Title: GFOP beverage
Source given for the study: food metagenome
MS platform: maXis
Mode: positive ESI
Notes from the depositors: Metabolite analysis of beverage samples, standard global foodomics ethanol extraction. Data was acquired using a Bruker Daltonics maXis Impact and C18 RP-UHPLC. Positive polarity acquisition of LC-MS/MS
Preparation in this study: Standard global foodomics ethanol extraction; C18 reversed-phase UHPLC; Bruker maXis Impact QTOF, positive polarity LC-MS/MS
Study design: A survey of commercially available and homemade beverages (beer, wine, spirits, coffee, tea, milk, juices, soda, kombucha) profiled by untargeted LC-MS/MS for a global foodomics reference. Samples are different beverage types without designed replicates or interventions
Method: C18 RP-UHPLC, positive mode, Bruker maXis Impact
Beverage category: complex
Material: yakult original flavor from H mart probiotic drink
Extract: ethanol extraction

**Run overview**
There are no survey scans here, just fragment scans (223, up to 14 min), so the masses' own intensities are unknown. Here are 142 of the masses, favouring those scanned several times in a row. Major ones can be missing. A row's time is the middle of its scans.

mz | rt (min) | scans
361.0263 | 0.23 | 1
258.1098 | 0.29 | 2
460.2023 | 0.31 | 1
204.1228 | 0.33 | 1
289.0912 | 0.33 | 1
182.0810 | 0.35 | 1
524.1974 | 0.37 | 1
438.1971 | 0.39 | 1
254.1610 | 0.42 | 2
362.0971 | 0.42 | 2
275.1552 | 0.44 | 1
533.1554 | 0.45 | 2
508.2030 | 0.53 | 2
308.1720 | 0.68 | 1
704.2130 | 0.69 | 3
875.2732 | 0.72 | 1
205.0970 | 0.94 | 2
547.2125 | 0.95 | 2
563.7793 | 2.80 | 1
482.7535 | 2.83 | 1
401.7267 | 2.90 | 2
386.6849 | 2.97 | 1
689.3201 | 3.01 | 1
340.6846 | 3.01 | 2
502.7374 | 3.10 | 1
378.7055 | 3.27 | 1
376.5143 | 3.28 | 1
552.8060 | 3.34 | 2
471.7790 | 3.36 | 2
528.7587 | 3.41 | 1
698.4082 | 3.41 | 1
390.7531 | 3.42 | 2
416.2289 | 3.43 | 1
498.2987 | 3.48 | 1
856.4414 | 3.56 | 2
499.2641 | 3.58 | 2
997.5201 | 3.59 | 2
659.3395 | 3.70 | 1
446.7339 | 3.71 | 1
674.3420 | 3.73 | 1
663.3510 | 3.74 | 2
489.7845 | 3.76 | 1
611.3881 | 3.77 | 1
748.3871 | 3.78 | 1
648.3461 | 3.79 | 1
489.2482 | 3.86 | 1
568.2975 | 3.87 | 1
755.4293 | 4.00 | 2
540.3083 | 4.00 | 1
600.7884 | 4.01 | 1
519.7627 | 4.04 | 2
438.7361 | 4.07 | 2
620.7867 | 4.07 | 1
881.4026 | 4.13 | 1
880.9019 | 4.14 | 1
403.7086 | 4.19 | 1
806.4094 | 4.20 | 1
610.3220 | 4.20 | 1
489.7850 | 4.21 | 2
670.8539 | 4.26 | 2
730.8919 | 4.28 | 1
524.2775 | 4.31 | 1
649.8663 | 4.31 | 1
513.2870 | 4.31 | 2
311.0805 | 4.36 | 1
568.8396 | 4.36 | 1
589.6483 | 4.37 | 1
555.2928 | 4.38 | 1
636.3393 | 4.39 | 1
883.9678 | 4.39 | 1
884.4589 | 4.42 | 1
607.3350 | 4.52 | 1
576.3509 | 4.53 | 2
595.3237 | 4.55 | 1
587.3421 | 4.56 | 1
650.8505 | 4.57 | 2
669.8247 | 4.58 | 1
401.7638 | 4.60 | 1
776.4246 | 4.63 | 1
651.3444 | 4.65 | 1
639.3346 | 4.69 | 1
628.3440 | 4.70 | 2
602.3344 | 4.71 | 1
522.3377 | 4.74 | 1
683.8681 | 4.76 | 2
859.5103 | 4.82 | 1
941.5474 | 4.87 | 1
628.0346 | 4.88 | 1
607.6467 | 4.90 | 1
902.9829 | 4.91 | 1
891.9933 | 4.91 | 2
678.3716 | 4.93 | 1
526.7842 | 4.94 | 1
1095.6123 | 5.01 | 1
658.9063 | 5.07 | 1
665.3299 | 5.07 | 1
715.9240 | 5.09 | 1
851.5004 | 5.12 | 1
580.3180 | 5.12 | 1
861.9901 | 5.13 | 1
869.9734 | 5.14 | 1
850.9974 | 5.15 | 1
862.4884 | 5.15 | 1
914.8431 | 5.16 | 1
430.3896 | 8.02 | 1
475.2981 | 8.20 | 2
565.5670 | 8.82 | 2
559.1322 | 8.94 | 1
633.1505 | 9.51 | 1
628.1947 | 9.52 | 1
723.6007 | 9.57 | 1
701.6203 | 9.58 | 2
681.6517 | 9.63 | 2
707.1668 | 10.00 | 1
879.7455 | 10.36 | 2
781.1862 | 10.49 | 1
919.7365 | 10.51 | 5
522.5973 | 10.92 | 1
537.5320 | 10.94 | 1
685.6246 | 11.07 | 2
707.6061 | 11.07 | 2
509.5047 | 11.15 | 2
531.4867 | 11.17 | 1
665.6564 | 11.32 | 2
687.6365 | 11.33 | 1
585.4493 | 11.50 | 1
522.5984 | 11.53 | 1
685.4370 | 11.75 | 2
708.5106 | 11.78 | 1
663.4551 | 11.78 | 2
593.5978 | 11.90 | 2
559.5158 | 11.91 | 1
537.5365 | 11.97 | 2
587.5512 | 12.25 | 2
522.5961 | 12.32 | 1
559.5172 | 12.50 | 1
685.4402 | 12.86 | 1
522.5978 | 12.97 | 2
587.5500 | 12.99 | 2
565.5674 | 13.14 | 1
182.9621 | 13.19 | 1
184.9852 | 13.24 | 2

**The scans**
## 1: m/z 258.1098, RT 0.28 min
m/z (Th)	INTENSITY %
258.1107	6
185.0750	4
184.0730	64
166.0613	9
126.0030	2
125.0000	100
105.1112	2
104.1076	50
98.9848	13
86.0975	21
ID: Losses: C3H6O2 (methyl acetate or propionic acid) to 184.0730. Characteristic ions: 184.0730 phosphocholine head group, 104.1076 choline. Glycero-3-phosphocholine, C8H20NO6P, [M+H]+, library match (level 2). SMILES C[N+](C)(C)CCOP(=O)([O-])OCC(O)CO

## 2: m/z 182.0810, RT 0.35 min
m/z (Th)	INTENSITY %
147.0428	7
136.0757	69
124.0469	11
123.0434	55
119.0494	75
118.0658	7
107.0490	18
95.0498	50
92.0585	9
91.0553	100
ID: Fragments: 136.0757 C8H10NO+, 119.0494 C8H7O+, 91.0553 C7H7+. Tyrosine, C9H11NO3, [M+H]+, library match (level 2). SMILES NC(Cc1ccc(O)cc1)C(=O)O

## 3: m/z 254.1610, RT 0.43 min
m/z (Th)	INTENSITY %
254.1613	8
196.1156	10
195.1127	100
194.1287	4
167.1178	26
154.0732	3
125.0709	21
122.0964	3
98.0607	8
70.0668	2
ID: Assigned product ions: 195.1127 C10H15N2O2+, 167.1178 C9H15N2O+, 125.0709 C6H9N2O+, 98.0607 C5H8NO+. Tentatively Verpacamide A, NC(N)=NCCCC1NC(=O)C2CCCN2C1=O or a related isomer (C11H19N5O2, [M+H]+). (p = 0.68)

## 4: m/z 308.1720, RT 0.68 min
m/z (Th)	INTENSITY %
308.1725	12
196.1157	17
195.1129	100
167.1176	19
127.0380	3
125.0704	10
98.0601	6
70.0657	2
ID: Assigned ions: 195.1129 C10H15N2O2+, 167.1176 C9H15N2O+, 125.0704 C6H9N2O+. C14H22N5O3+; most likely C14H21N5O3 as [M+H]+. No structure assigned. (p = 0.81)

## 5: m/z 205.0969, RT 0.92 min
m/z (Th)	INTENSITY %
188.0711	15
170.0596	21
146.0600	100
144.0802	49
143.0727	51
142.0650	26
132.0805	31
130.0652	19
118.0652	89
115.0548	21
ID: Assigned ions: 170.0596 C11H8NO+, 146.0600 C9H8NO+, 144.0802 C10H10N+, 142.0650 C10H8N+, 132.0805 C9H10N+, 118.0652 C8H8N+. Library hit: Tryptophan; C11H12N2O2; [M+H]+; NC(Cc1c[nH]c2ccccc12)C(=O)O.

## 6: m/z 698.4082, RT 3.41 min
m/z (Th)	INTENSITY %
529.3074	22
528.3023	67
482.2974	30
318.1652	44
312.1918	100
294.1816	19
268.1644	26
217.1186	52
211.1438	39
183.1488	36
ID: Peaks explained: 294.1816 C15H24N3O3+, 211.1438 C11H19N2O2+, 183.1488 C10H19N2O+. C32H56N7O10+; most likely C32H55N7O10 as [M+H]+. No structure assigned. (p = 0.99)

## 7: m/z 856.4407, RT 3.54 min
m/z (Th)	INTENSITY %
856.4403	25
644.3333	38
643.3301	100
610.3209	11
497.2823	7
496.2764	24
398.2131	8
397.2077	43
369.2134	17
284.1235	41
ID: C37H62N9O14+; most likely C37H61N9O14 as [M+H]+. No structure assigned. (p = 0.85).
Structure candidates for C37H61N9O14 [M+H]+, most likely first: 0.07 CCC(C)C(NC(=O)C(CCC(=O)O)NC(=O)CNC(=O)C1CCCN1C(=O)C(NC(=O)C(N)CC(N)=O)C(C)C)C(=O)NC(C(=O)NC(CCC(=O)O)C(=O)O)C(C)C (in silico); 0.04 CC(C)CC(NC(=O)C(CCC(=O)O)NC(=O)CNC(=O)C1CCCN1C(=O)C(NC(=O)C(N)CC(N)=O)C(C)C)C(=O)NC(C(=O)NC(CCC(=O)O)C(=O)O)C(C)C (in silico); 0.89 something else

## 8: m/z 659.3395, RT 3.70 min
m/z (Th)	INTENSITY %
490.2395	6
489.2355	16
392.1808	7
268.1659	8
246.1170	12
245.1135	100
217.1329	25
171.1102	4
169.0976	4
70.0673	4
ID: Fragments: 392.1808 C19H26N3O6+, 268.1659 C13H22N3O3+, 217.1329 C13H17N2O+. Likely CC(NC(=O)C(N)C(C)C)C(=O)N1CCCC1C(=O)NC(Cc1ccccc1)C(=O)N1CCCC1C(=O)NC(CCC(=O)O)C(=O)O or a close isomer (C32H46N6O9, [M+H]+). (p = 0.80) Class: Carboxylic acids and derivatives.

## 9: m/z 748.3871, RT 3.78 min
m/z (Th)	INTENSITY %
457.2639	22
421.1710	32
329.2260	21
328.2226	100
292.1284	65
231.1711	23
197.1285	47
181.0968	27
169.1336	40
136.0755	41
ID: Tentatively CC(C)CC(NC(=O)C(NC(=O)C1CCCN1C(=O)C(CCC(=O)O)NC(=O)C(CCC(N)=O)NC(=O)C(N)Cc1ccc(O)cc1)C(C)C)C(=O)O or a related isomer (C35H53N7O11, [M+H]+). (p = 0.52)

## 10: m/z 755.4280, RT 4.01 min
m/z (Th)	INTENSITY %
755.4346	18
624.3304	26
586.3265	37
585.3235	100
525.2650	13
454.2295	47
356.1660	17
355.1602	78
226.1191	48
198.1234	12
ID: C34H59N8O11+; most likely C34H58N8O11 as [M+H]+. No structure assigned. (p = 0.91)

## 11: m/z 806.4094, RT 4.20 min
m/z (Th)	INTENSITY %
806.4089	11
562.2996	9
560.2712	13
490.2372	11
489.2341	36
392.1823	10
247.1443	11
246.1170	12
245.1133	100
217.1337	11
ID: Fragments: 247.1443 C14H19N2O2+, 217.1337 C13H17N2O+. Tentatively CC(NC(=O)C(NC(=O)C(N)Cc1ccccc1)C(C)C)C(=O)N1CCCC1C(=O)NC(Cc1ccccc1)C(=O)N1CCCC1C(=O)NC(CCC(=O)O)C(=O)O or a related isomer (C41H55N7O10, [M+H]+). (p = 0.60)

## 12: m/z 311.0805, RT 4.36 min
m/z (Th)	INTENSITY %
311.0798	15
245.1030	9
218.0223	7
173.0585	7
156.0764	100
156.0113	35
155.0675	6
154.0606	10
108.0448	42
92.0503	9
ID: Fragments: 156.0764 C6H10N3O2+, 156.0113 C6H6NO2S+, 154.0606 C6H8N3O2+, 108.0448 C6H6NO+. Likely Sulfadimethoxine, COc1cc(NS(=O)(=O)c2ccc(N)cc2)nc(OC)n1 (C12H14N4O4S, [M+H]+). (p = 0.79).
Structure candidates for C12H14N4O4S [M+H]+, most likely first: 0.79 Sulfadimethoxine, COc1cc(NS(=O)(=O)c2ccc(N)cc2)nc(OC)n1; 0.09 sulphamoprine, COc1cc(OC)nc(NS(=O)(=O)c2ccc(N)cc2)n1; 0.05 Sulfadoxine, COc1ncnc(NS(=O)(=O)c2ccc(N)cc2)c1OC; 0.07 something else

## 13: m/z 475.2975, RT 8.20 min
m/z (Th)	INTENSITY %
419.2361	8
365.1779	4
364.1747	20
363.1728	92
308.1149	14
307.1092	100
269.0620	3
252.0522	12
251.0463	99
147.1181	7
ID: Fragments: 307.1092 C16H20O4P+, 251.0463 C12H12O4P+. C28H44O4P+; most likely C28H43O4P as [M+H]+. No structure assigned. (p = 0.90)

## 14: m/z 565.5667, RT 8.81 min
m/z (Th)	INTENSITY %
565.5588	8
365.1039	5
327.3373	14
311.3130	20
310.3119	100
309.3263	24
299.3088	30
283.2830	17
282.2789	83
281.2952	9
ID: Assigned product ions: 327.3373 C20H43N2O+, 310.3119 C20H40NO+, 309.3263 C20H41N2+, 282.2789 C18H36NO+, 281.2952 C18H37N2+. Tentatively N-[2-(hexadecanoylamino)ethyl]octadecanamide, CCCCCCCCCCCCCCCCCC(=O)NCCNC(=O)CCCCCCCCCCCCCCC or a related isomer (C36H72N2O2, [M+H]+). (p = 0.52).
Structure candidates for C36H72N2O2 [M+H]+, most likely first: 0.43 N-[2-(hexadecanoylamino)ethyl]octadecanamide, CCCCCCCCCCCCCCCCCC(=O)NCCNC(=O)CCCCCCCCCCCCCCC; 0.57 something else

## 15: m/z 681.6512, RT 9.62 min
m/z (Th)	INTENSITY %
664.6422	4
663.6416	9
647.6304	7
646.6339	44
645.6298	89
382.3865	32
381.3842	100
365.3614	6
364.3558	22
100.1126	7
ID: Assigned product ions: 645.6298 C42H81N2O2+, 381.3842 C24H49N2O+. Tentatively CCCCCCC(O)CCCCCCCCCCC(=O)NCCCCCCNC(=O)CCCCCCCCCCC(O)CCCCCC or a related isomer (C42H84N2O4, [M+H]+). (p = 0.51)

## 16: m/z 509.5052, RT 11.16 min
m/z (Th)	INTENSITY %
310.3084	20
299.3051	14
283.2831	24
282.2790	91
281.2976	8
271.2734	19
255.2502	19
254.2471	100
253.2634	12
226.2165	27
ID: Peaks explained: 282.2790 C18H36NO+, 254.2471 C16H32NO+. Tentatively N-[2-(tetradecanoylamino)ethyl]hexadecanamide, CCCCCCCCCCCCCCCC(=O)NCCNC(=O)CCCCCCCCCCCCC or a related isomer (C32H64N2O2, [M+H]+). (p = 0.50)

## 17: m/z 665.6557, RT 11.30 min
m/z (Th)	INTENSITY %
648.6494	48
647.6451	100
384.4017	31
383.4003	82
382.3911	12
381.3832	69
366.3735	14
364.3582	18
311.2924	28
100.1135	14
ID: Fragment formulas: 647.6451 C42H83N2O2+, 383.4003 C24H51N2O+, 381.3832 C24H49N2O+. C42H85N2O3+; most likely C42H84N2O3 as [M+H]+. No structure assigned. (p = 0.99).
Structure candidates for C42H84N2O3 [M+H]+, most likely first: 0.19 CCCCCCCCCCCCCCCCCC(=O)NCCCCCCNC(=O)CCCCCCCCCCC(O)CCCCCC (in silico); 0.81 something else

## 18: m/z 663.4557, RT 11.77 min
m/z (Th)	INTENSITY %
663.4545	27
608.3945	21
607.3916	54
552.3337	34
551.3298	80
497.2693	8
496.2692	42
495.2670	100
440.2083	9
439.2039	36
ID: Losses: C4H8 (butene) to 607.3916. [M+H]+ of Tris(2,4-di-tert-butylphenyl)phosphate (C42H63O4P); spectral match. CC(C)(C)c1ccc(OP(=O)(Oc2ccc(C(C)(C)C)cc2C(C)(C)C)Oc2ccc(C(C)(C)C)cc2C(C)(C)C)c(C(C)(C)C)c1

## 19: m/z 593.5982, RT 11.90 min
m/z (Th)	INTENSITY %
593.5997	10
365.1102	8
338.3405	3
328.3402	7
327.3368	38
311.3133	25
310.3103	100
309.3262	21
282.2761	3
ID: Fragment formulas: 327.3368 C20H43N2O+, 310.3103 C20H40NO+, 309.3262 C20H41N2+. Likely CCCCCCCCCCCCCCCCCC(=O)NCCNC(=O)CCCCCCCCCCCCCCCCC or a close isomer (C38H76N2O2, [M+H]+). (p = 0.75) Class: Fatty Acyls.

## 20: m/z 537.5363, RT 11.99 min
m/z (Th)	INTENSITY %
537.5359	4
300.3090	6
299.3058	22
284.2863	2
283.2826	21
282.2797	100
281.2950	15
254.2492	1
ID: Peaks explained: 299.3058 C18H39N2O+, 282.2797 C18H36NO+, 281.2950 C18H37N2+. Tentatively N-[2-(hexadecanoylamino)ethyl]hexadecanamide, CCCCCCCCCCCCCCCC(=O)NCCNC(=O)CCCCCCCCCCCCCCC or a related isomer (C34H68N2O2, [M+H]+). (p = 0.68)

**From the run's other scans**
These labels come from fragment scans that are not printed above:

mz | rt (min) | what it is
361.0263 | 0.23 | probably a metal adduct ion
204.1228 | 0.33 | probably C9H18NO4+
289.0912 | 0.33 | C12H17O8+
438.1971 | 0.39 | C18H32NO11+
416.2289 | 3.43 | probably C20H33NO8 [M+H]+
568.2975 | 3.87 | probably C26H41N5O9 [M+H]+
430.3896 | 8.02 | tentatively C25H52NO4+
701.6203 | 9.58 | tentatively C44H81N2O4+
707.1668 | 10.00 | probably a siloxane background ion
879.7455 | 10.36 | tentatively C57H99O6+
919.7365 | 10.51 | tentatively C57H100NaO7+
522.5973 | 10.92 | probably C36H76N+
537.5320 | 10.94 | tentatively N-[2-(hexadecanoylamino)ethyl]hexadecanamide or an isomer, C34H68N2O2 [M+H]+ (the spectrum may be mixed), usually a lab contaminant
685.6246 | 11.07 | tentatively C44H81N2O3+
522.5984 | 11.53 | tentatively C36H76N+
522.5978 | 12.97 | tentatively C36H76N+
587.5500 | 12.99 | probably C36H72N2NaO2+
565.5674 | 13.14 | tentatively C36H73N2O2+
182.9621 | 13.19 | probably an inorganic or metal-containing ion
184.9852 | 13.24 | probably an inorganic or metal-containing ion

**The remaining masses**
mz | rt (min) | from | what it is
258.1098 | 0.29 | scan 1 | putatively Glycero-3-phosphocholine, C8H20NO6P [M+H]+
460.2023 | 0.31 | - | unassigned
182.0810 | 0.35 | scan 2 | putatively Tyrosine, C9H11NO3 [M+H]+
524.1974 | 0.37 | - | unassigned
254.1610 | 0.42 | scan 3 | tentatively Verpacamide A or an isomer, C11H19N5O2 [M+H]+
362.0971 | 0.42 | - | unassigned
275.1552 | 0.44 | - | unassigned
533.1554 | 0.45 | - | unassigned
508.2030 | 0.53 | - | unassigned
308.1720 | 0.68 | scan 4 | probably C14H21N5O3 [M+H]+
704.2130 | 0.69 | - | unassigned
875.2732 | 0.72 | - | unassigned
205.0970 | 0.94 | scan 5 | putatively Tryptophan, C11H12N2O2 [M+H]+
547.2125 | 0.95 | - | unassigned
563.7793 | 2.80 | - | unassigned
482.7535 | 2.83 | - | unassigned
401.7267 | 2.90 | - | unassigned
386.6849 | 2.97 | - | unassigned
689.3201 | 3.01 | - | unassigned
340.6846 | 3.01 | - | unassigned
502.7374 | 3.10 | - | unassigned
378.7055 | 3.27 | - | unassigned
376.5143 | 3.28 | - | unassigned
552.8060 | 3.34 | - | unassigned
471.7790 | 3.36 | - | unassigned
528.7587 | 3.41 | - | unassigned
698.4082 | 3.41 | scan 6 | probably C32H55N7O10 [M+H]+
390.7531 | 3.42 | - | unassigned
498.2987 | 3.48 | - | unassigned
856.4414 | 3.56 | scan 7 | probably C37H61N9O14 [M+H]+
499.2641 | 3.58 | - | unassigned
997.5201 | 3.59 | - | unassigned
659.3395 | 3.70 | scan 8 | likely CC(NC(=O)C(N)C(C)C)C(=O)N1CCCC1C(=O)NC(Cc1ccccc1)C(=O)N1CCCC1C(=O)NC(CCC(=O)O)C(=O)O or an isomer, C32H46N6O9 [M+H]+
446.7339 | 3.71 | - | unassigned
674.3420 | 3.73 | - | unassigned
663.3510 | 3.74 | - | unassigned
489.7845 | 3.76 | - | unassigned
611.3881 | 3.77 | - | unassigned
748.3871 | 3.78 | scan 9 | tentatively CC(C)CC(NC(=O)C(NC(=O)C1CCCN1C(=O)C(CCC(=O)O)NC(=O)C(CCC(N)=O)NC(=O)C(N)Cc1ccc(O)cc1)C(C)C)C(=O)O or an isomer, C35H53N7O11 [M+H]+
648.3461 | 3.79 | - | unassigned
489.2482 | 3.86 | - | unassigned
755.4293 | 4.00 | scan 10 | probably C34H58N8O11 [M+H]+
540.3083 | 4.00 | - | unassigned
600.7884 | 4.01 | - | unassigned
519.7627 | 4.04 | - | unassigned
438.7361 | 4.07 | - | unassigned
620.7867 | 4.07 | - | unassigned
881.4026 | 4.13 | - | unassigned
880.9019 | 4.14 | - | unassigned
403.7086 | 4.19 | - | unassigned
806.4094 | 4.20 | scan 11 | tentatively CC(NC(=O)C(NC(=O)C(N)Cc1ccccc1)C(C)C)C(=O)N1CCCC1C(=O)NC(Cc1ccccc1)C(=O)N1CCCC1C(=O)NC(CCC(=O)O)C(=O)O or an isomer, C41H55N7O10 [M+H]+
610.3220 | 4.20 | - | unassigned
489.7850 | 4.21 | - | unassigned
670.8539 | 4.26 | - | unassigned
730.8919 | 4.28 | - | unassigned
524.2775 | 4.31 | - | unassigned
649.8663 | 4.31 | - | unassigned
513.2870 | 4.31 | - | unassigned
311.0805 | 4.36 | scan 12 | likely Sulfadimethoxine, C12H14N4O4S [M+H]+, often an added standard
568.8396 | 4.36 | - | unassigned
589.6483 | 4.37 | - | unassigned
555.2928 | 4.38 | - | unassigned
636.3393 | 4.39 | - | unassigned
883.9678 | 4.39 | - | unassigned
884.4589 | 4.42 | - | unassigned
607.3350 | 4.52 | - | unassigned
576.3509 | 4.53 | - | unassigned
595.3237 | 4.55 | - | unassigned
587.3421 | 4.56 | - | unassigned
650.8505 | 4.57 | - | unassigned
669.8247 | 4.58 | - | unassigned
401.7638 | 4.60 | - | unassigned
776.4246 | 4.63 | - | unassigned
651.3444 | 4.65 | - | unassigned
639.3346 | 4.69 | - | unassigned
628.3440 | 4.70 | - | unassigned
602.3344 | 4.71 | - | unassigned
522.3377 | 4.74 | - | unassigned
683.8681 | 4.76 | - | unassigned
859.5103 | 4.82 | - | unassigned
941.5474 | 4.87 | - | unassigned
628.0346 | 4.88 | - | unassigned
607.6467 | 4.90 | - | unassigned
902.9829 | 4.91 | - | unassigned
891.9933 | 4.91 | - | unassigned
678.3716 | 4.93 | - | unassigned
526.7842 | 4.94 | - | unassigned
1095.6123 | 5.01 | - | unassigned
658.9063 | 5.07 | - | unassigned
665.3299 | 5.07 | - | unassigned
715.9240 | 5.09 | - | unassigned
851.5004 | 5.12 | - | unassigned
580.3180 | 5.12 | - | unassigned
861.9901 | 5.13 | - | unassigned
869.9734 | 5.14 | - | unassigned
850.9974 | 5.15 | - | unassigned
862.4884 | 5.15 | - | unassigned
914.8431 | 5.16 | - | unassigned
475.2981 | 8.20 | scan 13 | probably C28H43O4P [M+H]+
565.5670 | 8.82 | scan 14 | tentatively N-[2-(hexadecanoylamino)ethyl]octadecanamide or an isomer, C36H72N2O2 [M+H]+, usually a lab contaminant
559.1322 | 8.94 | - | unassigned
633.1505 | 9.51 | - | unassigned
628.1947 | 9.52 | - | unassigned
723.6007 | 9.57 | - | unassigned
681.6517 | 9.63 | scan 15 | tentatively CCCCCCC(O)CCCCCCCCCCC(=O)NCCCCCCNC(=O)CCCCCCCCCCC(O)CCCCCC or an isomer, C42H84N2O4 [M+H]+, usually a lab contaminant
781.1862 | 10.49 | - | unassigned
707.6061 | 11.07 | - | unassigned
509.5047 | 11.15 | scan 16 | tentatively N-[2-(tetradecanoylamino)ethyl]hexadecanamide or an isomer, C32H64N2O2 [M+H]+, usually a lab contaminant
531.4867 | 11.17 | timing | probably [M+Na]+ of the molecule that gives 509.5047 (C32H64N2O2), usually a lab contaminant
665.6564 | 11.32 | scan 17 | probably C42H84N2O3 [M+H]+
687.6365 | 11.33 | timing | probably [M+Na]+ of the molecule that gives 665.6564 (C42H84N2O3)
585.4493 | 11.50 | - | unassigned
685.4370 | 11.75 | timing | probably [M+Na]+ of the molecule that gives 663.4551 (putatively Tris(2,4-di-tert-butylphenyl)phosphate), usually a lab contaminant
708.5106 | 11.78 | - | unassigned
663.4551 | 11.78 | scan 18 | putatively Tris(2,4-di-tert-butylphenyl)phosphate, C42H63O4P [M+H]+, usually a lab contaminant
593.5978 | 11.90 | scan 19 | likely CCCCCCCCCCCCCCCCCC(=O)NCCNC(=O)CCCCCCCCCCCCCCCCC or an isomer, C38H76N2O2 [M+H]+, usually a lab contaminant
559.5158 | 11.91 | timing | probably [M+Na]+ of the molecule that gives 537.5365 (tentatively N-[2-(hexadecanoylamino)ethyl]hexadecanamide or an isomer), usually a lab contaminant
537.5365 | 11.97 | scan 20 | tentatively N-[2-(hexadecanoylamino)ethyl]hexadecanamide or an isomer, C34H68N2O2 [M+H]+, usually a lab contaminant
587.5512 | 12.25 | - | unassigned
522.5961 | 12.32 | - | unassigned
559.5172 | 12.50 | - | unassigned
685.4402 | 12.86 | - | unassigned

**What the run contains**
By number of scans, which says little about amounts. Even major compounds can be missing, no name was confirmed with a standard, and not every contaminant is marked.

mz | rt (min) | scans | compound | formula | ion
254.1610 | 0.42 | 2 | tentatively Verpacamide A or an isomer | C11H19N5O2 | [M+H]+
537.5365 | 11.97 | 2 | tentatively N-[2-(hexadecanoylamino)ethyl]hexadecanamide or an isomer, usually a lab contaminant | C34H68N2O2 | [M+H]+
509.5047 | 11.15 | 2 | tentatively N-[2-(tetradecanoylamino)ethyl]hexadecanamide or an isomer, usually a lab contaminant | C32H64N2O2 | [M+H]+
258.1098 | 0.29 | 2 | putatively Glycero-3-phosphocholine | C8H20NO6P | [M+H]+
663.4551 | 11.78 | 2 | putatively Tris(2,4-di-tert-butylphenyl)phosphate, usually a lab contaminant | C42H63O4P | [M+H]+
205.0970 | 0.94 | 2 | putatively Tryptophan | C11H12N2O2 | [M+H]+
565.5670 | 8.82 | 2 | tentatively N-[2-(hexadecanoylamino)ethyl]octadecanamide or an isomer, usually a lab contaminant | C36H72N2O2 | [M+H]+
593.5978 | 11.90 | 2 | likely CCCCCCCCCCCCCCCCCC(=O)NCCNC(=O)CCCCCCCCCCCCCCCCC or an isomer, usually a lab contaminant | C38H76N2O2 | [M+H]+
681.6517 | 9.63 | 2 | tentatively CCCCCCC(O)CCCCCCCCCCC(=O)NCCCCCCNC(=O)CCCCCCCCCCC(O)CCCCCC or an isomer, usually a lab contaminant | C42H84N2O4 | [M+H]+
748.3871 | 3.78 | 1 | tentatively CC(C)CC(NC(=O)C(NC(=O)C1CCCN1C(=O)C(CCC(=O)O)NC(=O)C(CCC(N)=O)NC(=O)C(N)Cc1ccc(O)cc1)C(C)C)C(=O)O or an isomer | C35H53N7O11 | [M+H]+
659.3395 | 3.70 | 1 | likely CC(NC(=O)C(N)C(C)C)C(=O)N1CCCC1C(=O)NC(Cc1ccccc1)C(=O)N1CCCC1C(=O)NC(CCC(=O)O)C(=O)O or an isomer | C32H46N6O9 | [M+H]+
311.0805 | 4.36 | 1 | likely Sulfadimethoxine, often an added standard | C12H14N4O4S | [M+H]+
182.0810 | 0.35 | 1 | putatively Tyrosine | C9H11NO3 | [M+H]+
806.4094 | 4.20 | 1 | tentatively CC(NC(=O)C(NC(=O)C(N)Cc1ccccc1)C(C)C)C(=O)N1CCCC1C(=O)NC(Cc1ccccc1)C(=O)N1CCCC1C(=O)NC(CCC(=O)O)C(=O)O or an isomer | C41H55N7O10 | [M+H]+